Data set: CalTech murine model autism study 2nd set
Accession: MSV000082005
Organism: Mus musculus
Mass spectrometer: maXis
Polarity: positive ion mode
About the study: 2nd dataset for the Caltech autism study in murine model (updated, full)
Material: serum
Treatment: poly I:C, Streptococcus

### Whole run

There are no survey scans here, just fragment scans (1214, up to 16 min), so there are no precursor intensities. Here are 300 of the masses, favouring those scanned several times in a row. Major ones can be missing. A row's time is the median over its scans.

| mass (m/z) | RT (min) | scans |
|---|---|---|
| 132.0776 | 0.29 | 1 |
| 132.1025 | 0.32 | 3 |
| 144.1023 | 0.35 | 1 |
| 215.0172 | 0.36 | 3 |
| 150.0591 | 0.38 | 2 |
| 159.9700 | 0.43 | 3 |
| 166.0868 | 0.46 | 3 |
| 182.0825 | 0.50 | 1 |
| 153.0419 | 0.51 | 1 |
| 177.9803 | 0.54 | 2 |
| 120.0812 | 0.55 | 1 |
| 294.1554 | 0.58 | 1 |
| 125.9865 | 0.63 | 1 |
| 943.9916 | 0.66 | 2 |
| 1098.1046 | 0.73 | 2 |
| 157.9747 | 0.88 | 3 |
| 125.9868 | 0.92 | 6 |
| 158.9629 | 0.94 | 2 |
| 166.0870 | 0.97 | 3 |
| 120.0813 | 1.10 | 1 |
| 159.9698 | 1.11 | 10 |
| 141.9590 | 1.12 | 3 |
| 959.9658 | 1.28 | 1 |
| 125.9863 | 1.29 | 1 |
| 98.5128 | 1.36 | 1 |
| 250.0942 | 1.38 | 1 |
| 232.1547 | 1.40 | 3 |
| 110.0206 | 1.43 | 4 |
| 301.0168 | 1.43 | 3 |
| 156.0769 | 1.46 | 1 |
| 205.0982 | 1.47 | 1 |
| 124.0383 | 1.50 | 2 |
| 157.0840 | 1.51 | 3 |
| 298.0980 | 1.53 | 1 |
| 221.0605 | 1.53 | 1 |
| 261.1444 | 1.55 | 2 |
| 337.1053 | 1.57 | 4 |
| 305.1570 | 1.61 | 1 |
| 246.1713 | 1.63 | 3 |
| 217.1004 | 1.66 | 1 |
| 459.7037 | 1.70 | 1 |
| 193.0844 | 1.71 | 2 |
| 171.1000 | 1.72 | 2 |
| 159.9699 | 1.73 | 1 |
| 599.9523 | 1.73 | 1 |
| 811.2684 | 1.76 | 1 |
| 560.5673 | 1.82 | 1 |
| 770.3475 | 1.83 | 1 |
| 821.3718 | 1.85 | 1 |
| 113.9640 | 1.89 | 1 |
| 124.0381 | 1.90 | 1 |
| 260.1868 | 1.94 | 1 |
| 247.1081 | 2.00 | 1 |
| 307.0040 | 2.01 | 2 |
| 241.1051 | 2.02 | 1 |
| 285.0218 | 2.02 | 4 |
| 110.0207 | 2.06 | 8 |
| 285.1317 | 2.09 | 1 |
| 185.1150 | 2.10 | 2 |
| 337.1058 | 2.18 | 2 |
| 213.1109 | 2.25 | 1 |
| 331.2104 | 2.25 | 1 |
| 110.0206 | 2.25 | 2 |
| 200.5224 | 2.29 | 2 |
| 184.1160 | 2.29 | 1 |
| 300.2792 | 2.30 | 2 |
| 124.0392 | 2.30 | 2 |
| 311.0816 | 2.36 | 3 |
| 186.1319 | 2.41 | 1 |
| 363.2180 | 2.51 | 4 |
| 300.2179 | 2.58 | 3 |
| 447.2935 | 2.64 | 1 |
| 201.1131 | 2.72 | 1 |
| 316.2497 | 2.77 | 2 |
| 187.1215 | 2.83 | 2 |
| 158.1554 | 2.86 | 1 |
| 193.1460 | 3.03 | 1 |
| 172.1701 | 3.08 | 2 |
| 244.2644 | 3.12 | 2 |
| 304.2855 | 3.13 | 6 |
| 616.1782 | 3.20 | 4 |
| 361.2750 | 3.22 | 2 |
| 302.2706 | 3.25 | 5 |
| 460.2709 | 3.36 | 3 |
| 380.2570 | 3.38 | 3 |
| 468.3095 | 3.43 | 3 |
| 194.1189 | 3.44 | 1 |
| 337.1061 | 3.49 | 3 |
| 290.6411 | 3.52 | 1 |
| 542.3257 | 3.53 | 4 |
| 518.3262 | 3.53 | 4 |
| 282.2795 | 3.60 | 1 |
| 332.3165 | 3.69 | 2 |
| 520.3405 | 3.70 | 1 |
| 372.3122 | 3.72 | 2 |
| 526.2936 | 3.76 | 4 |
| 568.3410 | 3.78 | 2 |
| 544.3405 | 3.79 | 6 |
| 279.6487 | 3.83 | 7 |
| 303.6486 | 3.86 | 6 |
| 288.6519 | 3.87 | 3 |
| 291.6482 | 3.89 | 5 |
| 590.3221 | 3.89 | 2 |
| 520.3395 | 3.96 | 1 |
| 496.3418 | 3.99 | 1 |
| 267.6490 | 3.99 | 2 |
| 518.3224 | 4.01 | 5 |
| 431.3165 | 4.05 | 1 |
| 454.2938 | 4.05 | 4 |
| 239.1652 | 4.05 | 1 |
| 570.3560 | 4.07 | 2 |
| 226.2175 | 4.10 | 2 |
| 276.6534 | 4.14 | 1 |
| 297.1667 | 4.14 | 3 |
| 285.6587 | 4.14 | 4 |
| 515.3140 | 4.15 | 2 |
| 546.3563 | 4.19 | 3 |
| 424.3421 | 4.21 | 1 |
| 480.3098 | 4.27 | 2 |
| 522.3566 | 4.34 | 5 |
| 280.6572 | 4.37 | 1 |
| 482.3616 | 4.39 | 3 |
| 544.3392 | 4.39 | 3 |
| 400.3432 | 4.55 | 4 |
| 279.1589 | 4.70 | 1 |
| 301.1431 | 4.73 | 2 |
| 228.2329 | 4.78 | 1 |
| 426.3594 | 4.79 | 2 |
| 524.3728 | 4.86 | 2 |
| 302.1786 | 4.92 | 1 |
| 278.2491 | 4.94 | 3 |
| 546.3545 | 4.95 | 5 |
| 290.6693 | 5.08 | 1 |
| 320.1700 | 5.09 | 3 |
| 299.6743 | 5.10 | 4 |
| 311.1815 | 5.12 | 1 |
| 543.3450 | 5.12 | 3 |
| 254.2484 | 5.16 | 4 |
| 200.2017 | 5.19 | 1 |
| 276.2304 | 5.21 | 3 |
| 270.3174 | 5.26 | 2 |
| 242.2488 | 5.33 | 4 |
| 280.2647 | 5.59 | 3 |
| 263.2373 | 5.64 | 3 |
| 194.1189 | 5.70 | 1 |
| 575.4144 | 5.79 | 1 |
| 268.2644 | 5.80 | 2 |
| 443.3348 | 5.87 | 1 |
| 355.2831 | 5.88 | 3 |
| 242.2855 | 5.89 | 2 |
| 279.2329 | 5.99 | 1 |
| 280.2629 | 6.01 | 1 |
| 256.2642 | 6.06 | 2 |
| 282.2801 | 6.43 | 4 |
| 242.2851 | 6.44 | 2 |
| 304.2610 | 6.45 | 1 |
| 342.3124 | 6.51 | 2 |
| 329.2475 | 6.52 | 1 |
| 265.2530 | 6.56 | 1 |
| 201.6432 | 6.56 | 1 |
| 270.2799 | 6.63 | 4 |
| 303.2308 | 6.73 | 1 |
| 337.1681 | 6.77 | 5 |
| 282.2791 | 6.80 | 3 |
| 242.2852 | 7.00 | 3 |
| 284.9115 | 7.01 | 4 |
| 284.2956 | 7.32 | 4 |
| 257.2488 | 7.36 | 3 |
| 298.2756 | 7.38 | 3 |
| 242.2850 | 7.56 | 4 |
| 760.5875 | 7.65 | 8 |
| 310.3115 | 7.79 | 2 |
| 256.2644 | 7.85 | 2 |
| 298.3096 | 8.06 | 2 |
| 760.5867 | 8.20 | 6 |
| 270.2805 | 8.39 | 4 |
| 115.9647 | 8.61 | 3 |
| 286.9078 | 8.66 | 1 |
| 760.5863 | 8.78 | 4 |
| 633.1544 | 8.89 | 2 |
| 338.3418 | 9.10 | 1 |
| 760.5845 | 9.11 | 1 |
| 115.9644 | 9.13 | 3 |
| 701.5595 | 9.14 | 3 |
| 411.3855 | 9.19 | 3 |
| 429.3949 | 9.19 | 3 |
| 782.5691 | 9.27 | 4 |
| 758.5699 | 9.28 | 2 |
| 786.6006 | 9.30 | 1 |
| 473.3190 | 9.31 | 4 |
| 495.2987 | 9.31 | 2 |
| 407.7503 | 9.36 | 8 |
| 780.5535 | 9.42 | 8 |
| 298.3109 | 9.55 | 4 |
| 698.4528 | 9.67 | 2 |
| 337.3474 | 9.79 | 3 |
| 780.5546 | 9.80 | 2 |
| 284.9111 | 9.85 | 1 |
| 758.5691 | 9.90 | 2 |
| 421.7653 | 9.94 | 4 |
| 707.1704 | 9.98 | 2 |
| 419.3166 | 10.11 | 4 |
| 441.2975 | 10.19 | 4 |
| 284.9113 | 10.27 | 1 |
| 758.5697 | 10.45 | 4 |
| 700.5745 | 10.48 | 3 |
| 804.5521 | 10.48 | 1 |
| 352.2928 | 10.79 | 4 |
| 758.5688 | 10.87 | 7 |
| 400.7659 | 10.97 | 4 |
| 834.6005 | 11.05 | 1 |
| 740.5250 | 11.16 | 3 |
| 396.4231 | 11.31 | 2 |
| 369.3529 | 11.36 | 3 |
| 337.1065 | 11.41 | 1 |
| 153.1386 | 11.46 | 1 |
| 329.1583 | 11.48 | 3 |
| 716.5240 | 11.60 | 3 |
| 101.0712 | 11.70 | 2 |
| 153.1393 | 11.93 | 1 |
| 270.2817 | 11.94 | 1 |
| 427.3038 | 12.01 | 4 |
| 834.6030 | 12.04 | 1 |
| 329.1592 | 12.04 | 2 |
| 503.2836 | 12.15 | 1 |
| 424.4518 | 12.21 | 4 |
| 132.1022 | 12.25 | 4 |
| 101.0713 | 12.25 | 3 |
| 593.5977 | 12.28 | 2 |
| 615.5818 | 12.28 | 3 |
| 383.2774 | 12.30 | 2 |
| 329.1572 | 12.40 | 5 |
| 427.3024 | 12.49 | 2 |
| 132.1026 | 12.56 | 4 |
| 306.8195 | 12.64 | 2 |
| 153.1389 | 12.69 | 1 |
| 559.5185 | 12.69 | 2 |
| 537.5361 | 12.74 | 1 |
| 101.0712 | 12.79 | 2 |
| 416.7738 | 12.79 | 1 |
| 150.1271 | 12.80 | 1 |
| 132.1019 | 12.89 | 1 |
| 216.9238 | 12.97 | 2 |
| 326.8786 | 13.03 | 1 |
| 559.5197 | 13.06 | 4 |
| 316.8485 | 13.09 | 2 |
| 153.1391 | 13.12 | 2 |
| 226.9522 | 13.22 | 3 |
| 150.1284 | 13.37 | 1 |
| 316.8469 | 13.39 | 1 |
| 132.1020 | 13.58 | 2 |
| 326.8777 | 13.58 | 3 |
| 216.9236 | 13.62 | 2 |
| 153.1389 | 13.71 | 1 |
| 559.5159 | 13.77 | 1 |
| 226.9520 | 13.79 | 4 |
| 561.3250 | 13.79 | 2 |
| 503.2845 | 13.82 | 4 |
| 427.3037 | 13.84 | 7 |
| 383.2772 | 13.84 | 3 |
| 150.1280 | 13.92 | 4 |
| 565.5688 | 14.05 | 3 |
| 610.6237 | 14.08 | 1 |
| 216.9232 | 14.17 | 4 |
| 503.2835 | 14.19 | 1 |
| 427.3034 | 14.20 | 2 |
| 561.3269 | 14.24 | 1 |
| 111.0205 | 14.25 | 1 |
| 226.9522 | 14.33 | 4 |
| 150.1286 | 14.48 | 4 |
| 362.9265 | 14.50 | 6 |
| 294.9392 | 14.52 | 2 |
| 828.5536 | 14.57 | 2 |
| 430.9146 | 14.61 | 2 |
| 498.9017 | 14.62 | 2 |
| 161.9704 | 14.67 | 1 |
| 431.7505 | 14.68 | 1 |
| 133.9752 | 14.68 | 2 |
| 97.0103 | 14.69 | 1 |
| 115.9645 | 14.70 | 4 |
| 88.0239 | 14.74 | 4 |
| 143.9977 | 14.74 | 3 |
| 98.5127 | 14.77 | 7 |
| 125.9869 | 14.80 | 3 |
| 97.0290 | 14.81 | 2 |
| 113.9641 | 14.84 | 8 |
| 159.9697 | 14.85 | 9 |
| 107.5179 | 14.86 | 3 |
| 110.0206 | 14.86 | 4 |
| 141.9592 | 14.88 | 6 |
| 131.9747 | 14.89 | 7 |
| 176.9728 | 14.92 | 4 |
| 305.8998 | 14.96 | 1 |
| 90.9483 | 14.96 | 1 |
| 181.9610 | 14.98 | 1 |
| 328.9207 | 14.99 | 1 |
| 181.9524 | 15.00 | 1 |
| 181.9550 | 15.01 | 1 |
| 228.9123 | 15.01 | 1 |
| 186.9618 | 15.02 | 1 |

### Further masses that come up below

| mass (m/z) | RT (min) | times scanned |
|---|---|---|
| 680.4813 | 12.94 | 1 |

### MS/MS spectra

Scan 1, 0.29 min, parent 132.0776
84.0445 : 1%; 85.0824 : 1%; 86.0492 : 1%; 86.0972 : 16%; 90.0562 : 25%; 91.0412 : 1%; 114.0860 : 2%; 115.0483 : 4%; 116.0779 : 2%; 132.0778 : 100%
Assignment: Likely Creatine, CN(CC(=O)O)C(=N)N (C4H9N3O2, [M+H]+). (p = 0.88). Likely class: Carboxylic acids and derivatives. This scan alone may not settle the call.
Structure candidates for C4H9N3O2 [M+H]+, most likely first: Creatine, CN(CC(=O)O)C(=N)N: 0.88; not listed: 0.12
Peak assignments: 90.0562 = C3H8NO2+ loss of CH2N2; 132.0778 = C4H10N3O2+ precursor

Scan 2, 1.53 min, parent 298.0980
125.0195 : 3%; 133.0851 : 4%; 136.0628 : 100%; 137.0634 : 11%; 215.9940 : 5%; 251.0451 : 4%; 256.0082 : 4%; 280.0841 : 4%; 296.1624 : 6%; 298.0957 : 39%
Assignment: [M+H]+ of C11H15N5O3S; a weak lead is 5'-methylthioadenosine, CSCC1OC(n2cnc3c(N)ncnc32)C(O)C1O or something close to it. (p = 0.60).
Structure candidates for C11H15N5O3S [M+H]+, most likely first: 5'-methylthioadenosine, CSCC1OC(n2cnc3c(N)ncnc32)C(O)C1O: 0.39; CSC1C(O)C(CO)OC1n1cnc2c(N)ncnc21: 0.13; CSC1C(CO)OC(n2cnc3c(N)ncnc32)C1O: 0.04; CSCC1OC(n2cnc3ncnc(N)c32)C(O)C1O: 0.03; CC(O)C1OC(n2cnc3c(N)ncnc32)C(S)C1O: 0.03; not listed: 0.38
Peak assignments: 136.0628 = C5H6N5+ loss of C6H10O3S; 298.0957 = C11H16N5O3S+ precursor

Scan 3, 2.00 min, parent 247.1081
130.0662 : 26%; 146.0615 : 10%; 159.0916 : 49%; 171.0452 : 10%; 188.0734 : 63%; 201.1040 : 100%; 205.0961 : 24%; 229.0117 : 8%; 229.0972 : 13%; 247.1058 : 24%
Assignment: Likely N-Acetyltryptophan, CC(=O)NC(Cc1c[nH]c2ccccc12)C(=O)O (C13H14N2O3, [M+H]+). (p = 0.85). Likely class: Carboxylic acids and derivatives.
Structure candidates for C13H14N2O3 [M+H]+, most likely first: N-Acetyltryptophan, CC(=O)NC(Cc1c[nH]c2ccccc12)C(=O)O: 0.85; not listed: 0.15
Peak assignments: 130.0662 = C9H8N+ indolylmethyl (quinolinium); 146.0615 = C9H8NO+ loss of C4H7NO2; 159.0916 = C10H11N2+ tryptophan immonium; 171.0452 = C11H7O2+ loss of C2H8N2O; 201.1040 = C12H13N2O+ loss of CH2O2; 205.0961 = C11H13N2O2+ loss of C2H2O; 229.0972 = C13H13N2O2+ loss of H2O; 247.1058 = C13H15N2O3+ precursor

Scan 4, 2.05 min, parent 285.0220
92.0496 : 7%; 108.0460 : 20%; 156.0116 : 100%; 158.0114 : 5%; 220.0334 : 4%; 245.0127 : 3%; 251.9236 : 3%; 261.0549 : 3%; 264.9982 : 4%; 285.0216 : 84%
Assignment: Likely Sulfachloropyridazine, Nc1ccc(S(=O)(=O)Nc2ccc(Cl)nn2)cc1 (C10H9ClN4O2S, [M+H]+). (p = 0.76). Likely class: Benzene and substituted derivatives.
Structure candidates for C10H9ClN4O2S [M+H]+, most likely first: Sulfachloropyridazine, Nc1ccc(S(=O)(=O)Nc2ccc(Cl)nn2)cc1: 0.76; Sulfaclozine, Nc1ccc(S(=O)(=O)Nc2cncc(Cl)n2)cc1: 0.11; not listed: 0.13
Peak assignments: 92.0496 = C6H6N+ loss of C4H4ClN3O2S; 156.0116 = C6H6NO2S+ loss of C4H4ClN3; 158.0114 = C5H5ClN3O+ loss of C5H5NOS; 285.0216 = C10H10ClN4O2S+ precursor

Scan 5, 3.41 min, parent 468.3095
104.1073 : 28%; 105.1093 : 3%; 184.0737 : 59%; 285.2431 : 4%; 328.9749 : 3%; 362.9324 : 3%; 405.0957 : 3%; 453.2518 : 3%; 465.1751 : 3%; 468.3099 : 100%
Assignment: Level 3: LPC 14:0 | C22H46NO7P | [M+H]+.
Peak assignments: 104.1073 = C5H14NO+; 184.0737 = C5H15NO4P+; 285.2431 = C17H33O3+ loss of C5H14NO4P; 468.3099 = C22H47NO7P+ precursor

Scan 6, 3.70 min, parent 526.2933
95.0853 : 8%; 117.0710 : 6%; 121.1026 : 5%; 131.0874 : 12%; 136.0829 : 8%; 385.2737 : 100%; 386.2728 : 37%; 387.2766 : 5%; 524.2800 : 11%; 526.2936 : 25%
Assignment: [M+H]+ of LPE 22:6, C27H44NO7P (rule-based lipid annotation).
Peak assignments: 95.0853 = C7H11+; 117.0710 = C9H9+; 121.1026 = C9H13+; 385.2737 = C25H37O3+ loss of C2H8NO4P; 526.2936 = C27H45NO7P+ precursor

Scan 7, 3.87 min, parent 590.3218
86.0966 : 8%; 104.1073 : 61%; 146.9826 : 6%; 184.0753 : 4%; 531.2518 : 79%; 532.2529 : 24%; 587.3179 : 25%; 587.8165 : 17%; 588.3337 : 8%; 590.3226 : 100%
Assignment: Probably LPC 22:6, C30H50NO7P, as [M+Na]+. (p = 0.82).
Peak assignments: 86.0966 = C5H12N+; 104.1073 = C5H14NO+; 146.9826 = C2H5NaO4P+; 184.0753 = C12H10NO+; 531.2518 = C27H41NaO7P+ loss of C3H9N; 590.3226 = C30H50NNaO7P+ precursor

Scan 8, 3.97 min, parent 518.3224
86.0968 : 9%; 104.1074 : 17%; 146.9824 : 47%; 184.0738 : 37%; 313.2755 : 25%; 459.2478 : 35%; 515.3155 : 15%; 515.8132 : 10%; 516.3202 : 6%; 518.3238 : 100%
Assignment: Lipid LPC 16:0 (C24H50NO7P, [M+Na]+); chains and positions are not fixed. (p = 0.91).
Peak assignments: 86.0968 = C5H12N+; 104.1074 = C5H14NO+; 146.9824 = C2H5NaO4P+; 313.2755 = C19H37O3+; 459.2478 = C21H41NaO7P+ loss of C3H9N; 518.3238 = C24H50NNaO7P+ precursor

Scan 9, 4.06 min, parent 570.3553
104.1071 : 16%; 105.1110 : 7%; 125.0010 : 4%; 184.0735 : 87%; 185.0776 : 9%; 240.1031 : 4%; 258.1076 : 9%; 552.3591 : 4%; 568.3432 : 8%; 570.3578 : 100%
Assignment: Fragments are those of a lysophosphatidylcholine. Mass fits LPC 22:5, C30H52NO7P, as [M+H]+.
Peak assignments: 104.1071 = C5H14NO+; 125.0010 = C2H6O4P+; 184.0735 = C5H15NO4P+; 240.1031 = C15H14NO2+; 570.3578 = C30H53NO7P+ precursor

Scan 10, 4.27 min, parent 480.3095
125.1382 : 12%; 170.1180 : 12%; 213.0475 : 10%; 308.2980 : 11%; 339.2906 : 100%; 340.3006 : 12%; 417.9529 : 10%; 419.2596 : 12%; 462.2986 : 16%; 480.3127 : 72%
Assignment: LPE 18:1, C23H46NO7P, [M+H]+; lysophosphatidylethanolamine by its class-specific fragments.
Peak assignments: 170.1180 = C9H16NO2+; 339.2906 = C21H39O3+ loss of C2H8NO4P; 419.2596 = C21H40O6P+ loss of C2H7NO; 462.2986 = C23H45NO6P+ loss of H2O; 480.3127 = C23H47NO7P+ precursor

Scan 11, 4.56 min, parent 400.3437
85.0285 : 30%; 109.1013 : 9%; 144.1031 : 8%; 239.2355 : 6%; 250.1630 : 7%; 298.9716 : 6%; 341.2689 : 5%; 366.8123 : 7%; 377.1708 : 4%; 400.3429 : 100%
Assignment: Fragments are those of a acylcarnitine. Mass fits CAR 16:0, C23H45NO4, as [M+H]+.
Peak assignments: 85.0285 = C4H5O2+; 109.1013 = C8H13+; 144.1031 = C7H14NO2+; 239.2355 = C16H31O+ loss of C7H15NO3; 341.2689 = C20H37O4+ loss of C3H9N; 400.3429 = C23H46NO4+ precursor

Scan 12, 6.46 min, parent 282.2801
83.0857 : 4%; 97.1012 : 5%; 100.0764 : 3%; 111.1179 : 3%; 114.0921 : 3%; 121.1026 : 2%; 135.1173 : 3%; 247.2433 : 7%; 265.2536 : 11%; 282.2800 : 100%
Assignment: FA 18:1 amide, C18H35NO, [M+H]+ (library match). Class: fatty acid amide.
Peak assignments: 83.0857 = C6H11+ loss of C12H25NO; 97.1012 = C7H13+ loss of C11H23NO; 100.0764 = C5H10NO+ loss of C13H26; 111.1179 = C8H15+ loss of C10H21NO; 114.0921 = C6H12NO+ loss of C12H24; 121.1026 = C9H13+; 135.1173 = C10H15+; 247.2433 = C18H31+ loss of H2O + NH3; 265.2536 = C18H33O+ loss of NH3; 282.2800 = C18H36NO+ precursor

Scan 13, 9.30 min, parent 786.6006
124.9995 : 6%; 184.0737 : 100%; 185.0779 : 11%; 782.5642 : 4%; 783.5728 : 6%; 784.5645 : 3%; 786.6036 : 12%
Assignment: phosphatidylcholine; PC 36:2; C44H84NO8P; [M+H]+. Only the total of carbons and double bonds is known.
Peak assignments: 124.9995 = C2H6O4P+; 184.0737 = C5H15NO4P+; 786.6036 = C44H85NO8P+ precursor

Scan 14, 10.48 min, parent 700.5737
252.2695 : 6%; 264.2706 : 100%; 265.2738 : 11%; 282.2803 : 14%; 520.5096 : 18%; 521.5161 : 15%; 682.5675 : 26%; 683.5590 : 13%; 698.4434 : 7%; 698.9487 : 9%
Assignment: Fragments are those of a hexosylceramide. Mass fits HexCer 18:1;O2/16:0, C40H77NO8, as [M+H]+.
Peak assignments: 252.2695 = C17H34N+; 264.2706 = C18H34N+; 282.2803 = C18H36NO+; 520.5096 = C34H66NO2+ loss of C6H12O6; 682.5675 = C40H76NO7+ loss of H2O

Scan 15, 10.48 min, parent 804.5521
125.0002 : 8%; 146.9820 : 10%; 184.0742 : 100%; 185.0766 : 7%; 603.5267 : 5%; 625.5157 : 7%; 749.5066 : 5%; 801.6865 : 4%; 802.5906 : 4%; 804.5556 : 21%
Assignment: Lipid PC 38:7 (C46H78NO8P, [M+H]+); chains and positions are not fixed. This scan alone may not settle the call. (p = 0.90).
Peak assignments: 125.0002 = C2H6O4P+; 184.0742 = C5H15NO4P+; 804.5556 = C46H79NO8P+ precursor

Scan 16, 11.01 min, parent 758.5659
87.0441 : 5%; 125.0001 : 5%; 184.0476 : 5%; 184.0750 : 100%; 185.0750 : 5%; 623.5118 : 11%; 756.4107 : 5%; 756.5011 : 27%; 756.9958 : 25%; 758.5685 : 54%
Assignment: phosphatidylcholine; PC 34:2; C42H80NO8P; [M+H]+.
Peak assignments: 87.0441 = C4H7O2+; 125.0001 = C2H6O4P+; 758.5685 = C42H81NO8P+ precursor

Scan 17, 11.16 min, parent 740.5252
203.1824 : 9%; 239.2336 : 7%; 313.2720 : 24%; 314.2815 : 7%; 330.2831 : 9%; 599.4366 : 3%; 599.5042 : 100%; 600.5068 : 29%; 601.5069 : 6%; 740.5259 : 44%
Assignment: Lipid: PE 36:4 (C41H74NO8P, [M+H]+). Sum composition; the individual chains are not resolved.
Peak assignments: 313.2720 = C19H37O3+; 599.5042 = C39H67O4+ loss of C2H8NO4P

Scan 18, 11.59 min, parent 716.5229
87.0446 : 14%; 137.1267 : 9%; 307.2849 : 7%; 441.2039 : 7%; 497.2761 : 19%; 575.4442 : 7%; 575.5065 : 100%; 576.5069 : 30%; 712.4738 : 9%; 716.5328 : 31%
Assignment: [M+H]+ of PE 34:2, C39H74NO8P (rule-based lipid annotation).
Peak assignments: 87.0446 = C4H7O2+; 575.4442 = C32H64O6P+ loss of C7H11NO2; 575.5065 = C37H67O4+ loss of C2H8NO4P

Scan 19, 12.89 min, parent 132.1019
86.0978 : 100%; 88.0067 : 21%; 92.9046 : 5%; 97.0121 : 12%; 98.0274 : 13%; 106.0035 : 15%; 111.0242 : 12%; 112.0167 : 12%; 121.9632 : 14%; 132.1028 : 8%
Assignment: [M+H]+ of C6H13NO2; a weak lead is Leucine, CC(C)CC(N)C(=O)O or something close to it. (p = 0.66). Likely class: Carboxylic acids and derivatives.
Peak assignments: 86.0978 = C5H12N+ loss of CH2O2; 132.1028 = C6H14NO2+ precursor

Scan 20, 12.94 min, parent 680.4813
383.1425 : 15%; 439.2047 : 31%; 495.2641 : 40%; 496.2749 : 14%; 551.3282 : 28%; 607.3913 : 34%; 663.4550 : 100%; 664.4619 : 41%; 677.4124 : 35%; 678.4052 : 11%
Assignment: [M+NH4]+ of C42H63O4P; probably Tris(2,4-di-tert-butylphenyl)phosphate, CC(C)(C)c1ccc(OP(=O)(Oc2ccc(C(C)(C)C)cc2C(C)(C)C)Oc2ccc(C(C)(C)C)cc2C(C)(C)C)c(C(C)(C)C)c1 or a near isomer. (p = 0.82). Likely class: Organic phosphoric acids and derivatives.
Structure candidates for C42H63O4P [M+NH4]+, most likely first: Tris(2,4-di-tert-butylphenyl)phosphate, CC(C)(C)c1ccc(OP(=O)(Oc2ccc(C(C)(C)C)cc2C(C)(C)C)Oc2ccc(C(C)(C)C)cc2C(C)(C)C)c(C(C)(C)C)c1: 0.38; not listed: 0.62
Peak assignments: 383.1425 = C22H24O4P+; 439.2047 = C26H32O4P+; 495.2641 = C30H40O4P+ loss of C12H27N; 496.2749 = C30H41O4P+•; 551.3282 = C34H48O4P+ loss of C8H19N; 607.3913 = C38H56O4P+ loss of C4H11N; 663.4550 = C42H64O4P+ loss of NH3; 664.4619 = C42H65O4P+•

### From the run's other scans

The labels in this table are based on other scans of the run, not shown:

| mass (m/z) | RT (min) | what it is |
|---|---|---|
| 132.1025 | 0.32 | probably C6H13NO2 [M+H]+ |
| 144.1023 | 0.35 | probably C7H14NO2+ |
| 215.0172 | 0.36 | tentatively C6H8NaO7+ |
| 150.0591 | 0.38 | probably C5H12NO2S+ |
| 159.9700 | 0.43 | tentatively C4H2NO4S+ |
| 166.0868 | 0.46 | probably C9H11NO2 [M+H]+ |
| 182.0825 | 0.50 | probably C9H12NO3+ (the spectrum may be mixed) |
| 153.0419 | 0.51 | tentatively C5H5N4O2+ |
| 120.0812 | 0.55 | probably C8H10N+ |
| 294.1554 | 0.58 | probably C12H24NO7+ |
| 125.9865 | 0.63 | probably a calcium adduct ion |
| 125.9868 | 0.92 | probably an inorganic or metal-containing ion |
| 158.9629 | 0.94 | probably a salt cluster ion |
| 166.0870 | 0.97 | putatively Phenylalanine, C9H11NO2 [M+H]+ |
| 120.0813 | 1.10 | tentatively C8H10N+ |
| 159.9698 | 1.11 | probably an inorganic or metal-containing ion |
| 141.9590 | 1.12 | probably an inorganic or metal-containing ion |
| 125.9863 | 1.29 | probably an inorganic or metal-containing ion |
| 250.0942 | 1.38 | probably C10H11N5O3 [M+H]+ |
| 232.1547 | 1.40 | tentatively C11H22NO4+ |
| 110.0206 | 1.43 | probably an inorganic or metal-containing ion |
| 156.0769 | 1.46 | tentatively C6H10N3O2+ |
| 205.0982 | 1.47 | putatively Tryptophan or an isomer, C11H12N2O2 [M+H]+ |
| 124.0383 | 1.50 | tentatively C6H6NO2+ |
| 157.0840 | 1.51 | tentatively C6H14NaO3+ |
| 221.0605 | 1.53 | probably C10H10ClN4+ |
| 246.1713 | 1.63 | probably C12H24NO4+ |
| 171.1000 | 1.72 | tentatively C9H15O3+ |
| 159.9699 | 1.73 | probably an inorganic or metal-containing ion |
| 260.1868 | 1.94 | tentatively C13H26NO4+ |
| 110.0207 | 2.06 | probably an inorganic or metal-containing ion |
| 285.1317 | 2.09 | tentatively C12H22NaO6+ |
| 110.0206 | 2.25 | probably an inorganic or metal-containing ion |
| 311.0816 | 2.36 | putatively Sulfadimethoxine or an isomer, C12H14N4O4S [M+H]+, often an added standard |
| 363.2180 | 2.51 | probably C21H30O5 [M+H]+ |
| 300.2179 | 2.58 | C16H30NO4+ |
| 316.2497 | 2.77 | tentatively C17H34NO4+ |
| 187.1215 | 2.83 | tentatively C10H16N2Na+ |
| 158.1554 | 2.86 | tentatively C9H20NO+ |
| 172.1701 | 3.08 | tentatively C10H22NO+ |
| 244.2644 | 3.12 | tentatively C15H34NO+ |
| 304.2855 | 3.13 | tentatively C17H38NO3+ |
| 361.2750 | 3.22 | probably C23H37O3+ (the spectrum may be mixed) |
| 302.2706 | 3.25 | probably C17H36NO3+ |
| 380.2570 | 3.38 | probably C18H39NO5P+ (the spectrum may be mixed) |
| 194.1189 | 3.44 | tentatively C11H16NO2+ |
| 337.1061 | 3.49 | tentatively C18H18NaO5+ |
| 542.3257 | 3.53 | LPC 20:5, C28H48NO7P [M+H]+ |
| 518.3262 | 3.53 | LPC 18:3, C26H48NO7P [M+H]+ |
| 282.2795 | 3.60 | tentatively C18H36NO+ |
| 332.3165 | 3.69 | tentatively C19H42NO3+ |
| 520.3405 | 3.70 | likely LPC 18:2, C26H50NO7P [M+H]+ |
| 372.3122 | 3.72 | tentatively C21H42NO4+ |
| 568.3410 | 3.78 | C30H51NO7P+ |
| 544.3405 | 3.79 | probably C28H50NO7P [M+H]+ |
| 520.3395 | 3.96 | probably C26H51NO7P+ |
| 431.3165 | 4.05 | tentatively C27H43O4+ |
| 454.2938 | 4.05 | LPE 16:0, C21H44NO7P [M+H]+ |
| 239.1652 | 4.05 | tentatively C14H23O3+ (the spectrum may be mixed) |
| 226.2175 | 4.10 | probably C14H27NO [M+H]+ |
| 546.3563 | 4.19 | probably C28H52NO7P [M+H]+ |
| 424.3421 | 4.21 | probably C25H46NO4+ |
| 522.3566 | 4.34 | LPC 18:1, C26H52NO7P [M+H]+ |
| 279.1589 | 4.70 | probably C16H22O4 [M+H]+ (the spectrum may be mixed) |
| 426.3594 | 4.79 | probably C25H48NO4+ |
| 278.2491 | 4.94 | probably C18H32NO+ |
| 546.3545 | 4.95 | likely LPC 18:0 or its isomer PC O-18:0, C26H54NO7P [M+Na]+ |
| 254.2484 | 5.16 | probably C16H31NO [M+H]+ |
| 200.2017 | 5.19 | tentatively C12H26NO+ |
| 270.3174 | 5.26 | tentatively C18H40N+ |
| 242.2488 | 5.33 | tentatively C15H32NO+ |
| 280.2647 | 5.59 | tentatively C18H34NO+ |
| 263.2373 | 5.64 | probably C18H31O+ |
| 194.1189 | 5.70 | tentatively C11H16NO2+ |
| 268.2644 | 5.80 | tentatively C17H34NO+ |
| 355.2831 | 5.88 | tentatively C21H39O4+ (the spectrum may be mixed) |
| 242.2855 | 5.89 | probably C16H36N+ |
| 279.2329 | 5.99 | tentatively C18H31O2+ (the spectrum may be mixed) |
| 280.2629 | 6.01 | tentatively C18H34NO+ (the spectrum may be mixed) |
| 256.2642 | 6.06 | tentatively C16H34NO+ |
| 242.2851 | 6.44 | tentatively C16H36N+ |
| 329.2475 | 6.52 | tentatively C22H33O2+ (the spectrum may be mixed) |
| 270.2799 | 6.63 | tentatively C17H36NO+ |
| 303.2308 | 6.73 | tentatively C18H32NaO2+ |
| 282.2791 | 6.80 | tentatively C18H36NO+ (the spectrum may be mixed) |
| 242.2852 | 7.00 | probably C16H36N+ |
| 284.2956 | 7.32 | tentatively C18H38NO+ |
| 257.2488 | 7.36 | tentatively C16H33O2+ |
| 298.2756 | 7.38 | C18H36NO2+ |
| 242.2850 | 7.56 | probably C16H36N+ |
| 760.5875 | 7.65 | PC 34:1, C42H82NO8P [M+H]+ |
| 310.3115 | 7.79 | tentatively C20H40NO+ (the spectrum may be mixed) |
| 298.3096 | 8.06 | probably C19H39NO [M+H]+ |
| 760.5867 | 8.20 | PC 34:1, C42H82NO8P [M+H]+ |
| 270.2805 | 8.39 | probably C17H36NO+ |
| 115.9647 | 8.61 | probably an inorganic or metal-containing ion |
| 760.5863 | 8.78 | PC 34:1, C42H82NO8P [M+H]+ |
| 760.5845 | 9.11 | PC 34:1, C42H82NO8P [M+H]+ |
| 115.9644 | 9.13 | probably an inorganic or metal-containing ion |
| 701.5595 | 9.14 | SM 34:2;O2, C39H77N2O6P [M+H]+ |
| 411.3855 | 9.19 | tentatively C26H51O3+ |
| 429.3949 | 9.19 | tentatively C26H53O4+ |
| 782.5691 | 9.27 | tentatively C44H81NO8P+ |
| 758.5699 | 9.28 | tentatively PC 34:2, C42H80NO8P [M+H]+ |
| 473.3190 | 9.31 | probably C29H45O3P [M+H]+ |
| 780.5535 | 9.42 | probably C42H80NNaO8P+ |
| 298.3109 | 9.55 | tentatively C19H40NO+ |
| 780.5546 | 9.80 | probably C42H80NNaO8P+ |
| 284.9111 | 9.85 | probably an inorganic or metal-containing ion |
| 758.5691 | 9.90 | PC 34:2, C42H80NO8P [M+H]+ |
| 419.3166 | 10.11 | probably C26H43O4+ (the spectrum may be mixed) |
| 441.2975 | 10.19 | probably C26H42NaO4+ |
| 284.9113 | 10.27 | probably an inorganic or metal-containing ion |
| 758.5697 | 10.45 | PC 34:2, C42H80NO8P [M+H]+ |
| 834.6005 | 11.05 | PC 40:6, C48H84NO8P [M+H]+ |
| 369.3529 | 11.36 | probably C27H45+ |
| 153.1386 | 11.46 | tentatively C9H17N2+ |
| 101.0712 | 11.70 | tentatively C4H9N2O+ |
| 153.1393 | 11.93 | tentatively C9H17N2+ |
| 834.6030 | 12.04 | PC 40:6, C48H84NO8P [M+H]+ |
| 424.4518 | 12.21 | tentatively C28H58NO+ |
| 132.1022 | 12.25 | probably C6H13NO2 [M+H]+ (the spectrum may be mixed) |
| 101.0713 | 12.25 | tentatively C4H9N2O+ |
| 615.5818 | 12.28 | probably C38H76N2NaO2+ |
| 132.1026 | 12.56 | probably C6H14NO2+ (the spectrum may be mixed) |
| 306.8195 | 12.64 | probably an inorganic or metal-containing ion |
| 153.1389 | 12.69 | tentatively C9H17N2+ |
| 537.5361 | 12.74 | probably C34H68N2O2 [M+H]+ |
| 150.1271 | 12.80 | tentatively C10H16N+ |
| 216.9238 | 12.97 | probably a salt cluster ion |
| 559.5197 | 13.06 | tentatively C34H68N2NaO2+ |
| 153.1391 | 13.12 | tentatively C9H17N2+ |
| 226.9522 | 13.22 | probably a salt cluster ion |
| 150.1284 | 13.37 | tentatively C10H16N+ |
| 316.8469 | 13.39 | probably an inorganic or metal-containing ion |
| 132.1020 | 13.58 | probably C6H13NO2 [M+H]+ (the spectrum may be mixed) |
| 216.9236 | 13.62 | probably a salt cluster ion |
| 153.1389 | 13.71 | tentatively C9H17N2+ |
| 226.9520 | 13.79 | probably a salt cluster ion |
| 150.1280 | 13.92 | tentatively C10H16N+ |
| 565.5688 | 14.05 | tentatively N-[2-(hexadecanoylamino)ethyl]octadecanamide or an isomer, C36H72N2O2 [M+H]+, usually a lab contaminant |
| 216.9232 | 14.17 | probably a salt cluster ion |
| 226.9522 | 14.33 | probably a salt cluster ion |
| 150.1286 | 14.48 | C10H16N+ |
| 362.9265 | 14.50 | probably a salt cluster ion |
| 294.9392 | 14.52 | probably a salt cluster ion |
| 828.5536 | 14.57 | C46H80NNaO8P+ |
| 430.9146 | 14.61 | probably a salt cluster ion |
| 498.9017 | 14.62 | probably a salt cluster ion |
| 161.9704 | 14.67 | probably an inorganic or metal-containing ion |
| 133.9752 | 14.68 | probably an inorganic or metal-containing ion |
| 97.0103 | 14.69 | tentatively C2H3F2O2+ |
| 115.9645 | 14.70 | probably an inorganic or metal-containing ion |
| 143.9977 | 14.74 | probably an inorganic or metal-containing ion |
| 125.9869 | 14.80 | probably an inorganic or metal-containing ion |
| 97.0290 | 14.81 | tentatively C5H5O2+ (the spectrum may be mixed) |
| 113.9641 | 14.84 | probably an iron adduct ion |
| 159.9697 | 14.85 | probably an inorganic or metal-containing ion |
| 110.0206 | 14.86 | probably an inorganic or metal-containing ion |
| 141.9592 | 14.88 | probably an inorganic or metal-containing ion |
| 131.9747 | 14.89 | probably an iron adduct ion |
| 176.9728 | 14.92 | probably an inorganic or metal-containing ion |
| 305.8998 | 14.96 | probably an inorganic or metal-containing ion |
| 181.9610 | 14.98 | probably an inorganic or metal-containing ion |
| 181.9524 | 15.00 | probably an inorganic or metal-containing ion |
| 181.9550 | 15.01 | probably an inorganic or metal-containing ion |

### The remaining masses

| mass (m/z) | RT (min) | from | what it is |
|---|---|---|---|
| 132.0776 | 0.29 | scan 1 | likely Creatine, C4H9N3O2 [M+H]+ |
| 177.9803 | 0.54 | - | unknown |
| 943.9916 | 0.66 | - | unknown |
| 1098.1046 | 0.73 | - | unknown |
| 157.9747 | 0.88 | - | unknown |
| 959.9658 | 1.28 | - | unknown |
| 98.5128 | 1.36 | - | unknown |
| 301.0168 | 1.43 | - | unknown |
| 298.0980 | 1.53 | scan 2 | tentatively 5'-methylthioadenosine or an isomer, C11H15N5O3S [M+H]+ |
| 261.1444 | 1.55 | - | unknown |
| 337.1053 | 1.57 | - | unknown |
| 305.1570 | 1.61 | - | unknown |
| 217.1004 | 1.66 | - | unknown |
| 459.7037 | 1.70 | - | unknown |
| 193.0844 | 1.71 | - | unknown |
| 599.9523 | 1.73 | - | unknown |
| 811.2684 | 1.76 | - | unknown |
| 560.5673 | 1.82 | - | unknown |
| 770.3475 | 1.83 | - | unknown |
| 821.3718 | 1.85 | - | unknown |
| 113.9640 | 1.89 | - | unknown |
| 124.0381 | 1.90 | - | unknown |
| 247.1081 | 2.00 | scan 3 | likely N-Acetyltryptophan, C13H14N2O3 [M+H]+ |
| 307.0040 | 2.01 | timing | probably [M+Na]+ of the molecule that gives 285.0218 (likely Sulfachloropyridazine), often an added standard |
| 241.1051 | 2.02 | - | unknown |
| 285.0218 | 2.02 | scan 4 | likely Sulfachloropyridazine, C10H9ClN4O2S [M+H]+, often an added standard |
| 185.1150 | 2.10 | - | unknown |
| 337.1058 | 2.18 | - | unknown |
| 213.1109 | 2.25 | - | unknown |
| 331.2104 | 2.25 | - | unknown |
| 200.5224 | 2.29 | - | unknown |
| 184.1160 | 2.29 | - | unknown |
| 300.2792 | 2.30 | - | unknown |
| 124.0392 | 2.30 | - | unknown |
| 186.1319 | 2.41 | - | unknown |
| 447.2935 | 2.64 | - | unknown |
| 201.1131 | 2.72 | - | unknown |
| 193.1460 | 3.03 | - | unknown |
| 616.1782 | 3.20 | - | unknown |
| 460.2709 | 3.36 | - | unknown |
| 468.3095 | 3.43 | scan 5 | LPC 14:0, C22H46NO7P [M+H]+ |
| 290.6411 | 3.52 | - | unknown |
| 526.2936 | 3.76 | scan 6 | LPE 22:6, C27H44NO7P [M+H]+ |
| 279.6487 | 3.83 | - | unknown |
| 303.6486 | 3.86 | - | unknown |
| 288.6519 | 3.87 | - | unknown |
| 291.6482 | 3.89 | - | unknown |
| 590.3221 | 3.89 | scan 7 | likely LPC 22:6, C30H50NO7P [M+Na]+ |
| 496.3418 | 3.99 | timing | probably [M+H]+ of the molecule that gives 518.3224 (LPC 16:0) |
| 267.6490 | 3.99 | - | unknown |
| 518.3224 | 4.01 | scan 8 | LPC 16:0, C24H50NO7P [M+Na]+ |
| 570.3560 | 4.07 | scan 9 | LPC 22:5, C30H52NO7P [M+H]+ |
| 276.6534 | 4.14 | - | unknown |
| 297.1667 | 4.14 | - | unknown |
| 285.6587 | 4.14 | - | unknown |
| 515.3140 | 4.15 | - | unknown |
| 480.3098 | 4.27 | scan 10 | LPE 18:1, C23H46NO7P [M+H]+ |
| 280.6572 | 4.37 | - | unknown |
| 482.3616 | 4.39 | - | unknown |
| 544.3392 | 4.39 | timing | probably [M+Na]+ of the molecule that gives 522.3566 (LPC 18:1) |
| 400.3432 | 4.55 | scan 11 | CAR 16:0, C23H45NO4 [M+H]+ |
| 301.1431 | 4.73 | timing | probably [M+Na]+ of the molecule that gives 279.1589 (C16H22O4) |
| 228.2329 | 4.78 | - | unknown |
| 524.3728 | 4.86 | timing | probably [M+H]+ of the molecule that gives 546.3545 (likely LPC 18:0 or its isomer PC O-18:0) |
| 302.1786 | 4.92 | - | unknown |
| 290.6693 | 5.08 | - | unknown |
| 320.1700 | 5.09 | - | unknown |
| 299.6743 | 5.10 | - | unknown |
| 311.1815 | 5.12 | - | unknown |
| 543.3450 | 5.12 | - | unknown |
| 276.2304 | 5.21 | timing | probably [M+Na]+ of the molecule that gives 254.2484 (C16H31NO) |
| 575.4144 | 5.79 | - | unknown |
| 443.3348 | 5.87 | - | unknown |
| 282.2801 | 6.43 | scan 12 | putatively FA 18:1 amide, C18H35NO [M+H]+, usually a lab contaminant |
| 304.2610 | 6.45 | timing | probably [M+Na]+ of the molecule that gives 282.2801 (putatively FA 18:1 amide), usually a lab contaminant |
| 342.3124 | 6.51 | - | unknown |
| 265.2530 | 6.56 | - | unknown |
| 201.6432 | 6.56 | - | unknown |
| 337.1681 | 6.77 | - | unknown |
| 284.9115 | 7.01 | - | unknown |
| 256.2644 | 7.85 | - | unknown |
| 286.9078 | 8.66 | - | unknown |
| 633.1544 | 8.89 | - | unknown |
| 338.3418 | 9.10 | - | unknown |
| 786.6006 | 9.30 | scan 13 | PC 36:2, C44H84NO8P [M+H]+ |
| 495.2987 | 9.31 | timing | probably [M+Na]+ of the molecule that gives 473.3190 (C29H45O3P) |
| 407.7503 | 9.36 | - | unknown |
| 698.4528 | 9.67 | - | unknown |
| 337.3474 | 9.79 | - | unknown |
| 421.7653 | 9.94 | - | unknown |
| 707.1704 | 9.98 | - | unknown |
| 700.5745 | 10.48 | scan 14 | HexCer 18:1;O2/16:0, C40H77NO8 [M+H]+ |
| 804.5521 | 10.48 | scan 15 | likely PC 38:7, C46H78NO8P [M+H]+ |
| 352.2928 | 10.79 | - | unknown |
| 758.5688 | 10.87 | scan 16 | PC 34:2, C42H80NO8P [M+H]+ |
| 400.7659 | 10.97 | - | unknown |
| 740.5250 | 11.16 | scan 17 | PE 36:4, C41H74NO8P [M+H]+ |
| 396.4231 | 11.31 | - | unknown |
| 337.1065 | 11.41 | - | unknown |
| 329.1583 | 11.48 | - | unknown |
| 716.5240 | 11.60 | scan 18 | PE 34:2, C39H74NO8P [M+H]+ |
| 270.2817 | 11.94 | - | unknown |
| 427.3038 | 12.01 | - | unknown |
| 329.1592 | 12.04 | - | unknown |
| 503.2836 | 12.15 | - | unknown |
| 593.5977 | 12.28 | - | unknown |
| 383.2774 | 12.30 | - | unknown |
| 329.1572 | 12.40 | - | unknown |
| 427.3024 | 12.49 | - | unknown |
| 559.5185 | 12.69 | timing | probably [M+Na]+ of the molecule that gives 537.5361 (C34H68N2O2) |
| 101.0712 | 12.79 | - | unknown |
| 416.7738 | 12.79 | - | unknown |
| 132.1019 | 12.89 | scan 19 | tentatively Leucine or an isomer, C6H13NO2 [M+H]+ |
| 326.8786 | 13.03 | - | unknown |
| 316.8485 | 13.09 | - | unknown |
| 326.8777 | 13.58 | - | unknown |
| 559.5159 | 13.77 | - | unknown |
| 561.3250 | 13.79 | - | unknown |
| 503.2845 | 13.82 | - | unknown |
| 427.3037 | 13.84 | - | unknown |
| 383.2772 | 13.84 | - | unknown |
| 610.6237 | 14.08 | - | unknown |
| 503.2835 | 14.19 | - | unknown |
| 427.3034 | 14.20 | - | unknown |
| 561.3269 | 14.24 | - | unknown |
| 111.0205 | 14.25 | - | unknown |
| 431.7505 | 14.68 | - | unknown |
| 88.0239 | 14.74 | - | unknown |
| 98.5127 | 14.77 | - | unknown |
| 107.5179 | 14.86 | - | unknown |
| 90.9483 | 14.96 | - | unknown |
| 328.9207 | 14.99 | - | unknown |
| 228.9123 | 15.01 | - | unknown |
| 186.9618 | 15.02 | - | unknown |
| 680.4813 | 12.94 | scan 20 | likely Tris(2,4-di-tert-butylphenyl)phosphate or an isomer, C42H63O4P [M+NH4]+, usually a lab contaminant |

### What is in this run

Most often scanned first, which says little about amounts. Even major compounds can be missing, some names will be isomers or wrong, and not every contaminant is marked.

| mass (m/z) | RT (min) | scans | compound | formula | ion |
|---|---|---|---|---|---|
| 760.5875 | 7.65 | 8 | PC 34:1 | C42H82NO8P | [M+H]+ |
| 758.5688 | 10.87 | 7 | PC 34:2 | C42H80NO8P | [M+H]+ |
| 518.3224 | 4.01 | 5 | LPC 16:0 | C24H50NO7P | [M+Na]+ |
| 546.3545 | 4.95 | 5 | likely LPC 18:0 or its isomer PC O-18:0 | C26H54NO7P | [M+Na]+ |
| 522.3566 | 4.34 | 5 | LPC 18:1 | C26H52NO7P | [M+H]+ |
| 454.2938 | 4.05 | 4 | LPE 16:0 | C21H44NO7P | [M+H]+ |
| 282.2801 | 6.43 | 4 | putatively FA 18:1 amide, usually a lab contaminant | C18H35NO | [M+H]+ |
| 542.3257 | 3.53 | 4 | LPC 20:5 | C28H48NO7P | [M+H]+ |
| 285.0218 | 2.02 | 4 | likely Sulfachloropyridazine, often an added standard | C10H9ClN4O2S | [M+H]+ |
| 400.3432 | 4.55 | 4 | CAR 16:0 | C23H45NO4 | [M+H]+ |
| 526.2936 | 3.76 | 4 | LPE 22:6 | C27H44NO7P | [M+H]+ |
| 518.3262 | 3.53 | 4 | LPC 18:3 | C26H48NO7P | [M+H]+ |
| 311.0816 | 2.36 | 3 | putatively Sulfadimethoxine or an isomer, often an added standard | C12H14N4O4S | [M+H]+ |
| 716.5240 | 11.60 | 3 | PE 34:2 | C39H74NO8P | [M+H]+ |
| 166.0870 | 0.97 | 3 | putatively Phenylalanine | C9H11NO2 | [M+H]+ |
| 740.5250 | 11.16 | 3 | PE 36:4 | C41H74NO8P | [M+H]+ |
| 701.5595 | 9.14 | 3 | SM 34:2;O2 | C39H77N2O6P | [M+H]+ |
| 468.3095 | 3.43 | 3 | LPC 14:0 | C22H46NO7P | [M+H]+ |
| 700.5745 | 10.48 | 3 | HexCer 18:1;O2/16:0 | C40H77NO8 | [M+H]+ |
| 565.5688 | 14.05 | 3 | tentatively N-[2-(hexadecanoylamino)ethyl]octadecanamide or an isomer, usually a lab contaminant | C36H72N2O2 | [M+H]+ |
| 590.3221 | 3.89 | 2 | likely LPC 22:6 | C30H50NO7P | [M+Na]+ |
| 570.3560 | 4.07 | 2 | LPC 22:5 | C30H52NO7P | [M+H]+ |
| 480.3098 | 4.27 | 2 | LPE 18:1 | C23H46NO7P | [M+H]+ |
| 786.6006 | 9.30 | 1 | PC 36:2 | C44H84NO8P | [M+H]+ |
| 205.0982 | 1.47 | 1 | putatively Tryptophan or an isomer | C11H12N2O2 | [M+H]+ |
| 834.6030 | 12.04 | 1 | PC 40:6 | C48H84NO8P | [M+H]+ |
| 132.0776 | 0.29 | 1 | likely Creatine | C4H9N3O2 | [M+H]+ |
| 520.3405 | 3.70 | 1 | likely LPC 18:2 | C26H50NO7P | [M+H]+ |
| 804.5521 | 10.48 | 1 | likely PC 38:7 | C46H78NO8P | [M+H]+ |
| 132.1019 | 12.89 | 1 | tentatively Leucine or an isomer | C6H13NO2 | [M+H]+ |
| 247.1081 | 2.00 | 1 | likely N-Acetyltryptophan | C13H14N2O3 | [M+H]+ |
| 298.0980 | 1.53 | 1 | tentatively 5'-methylthioadenosine or an isomer | C11H15N5O3S | [M+H]+ |
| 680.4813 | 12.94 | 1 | likely Tris(2,4-di-tert-butylphenyl)phosphate or an isomer, usually a lab contaminant | C42H63O4P | [M+NH4]+ |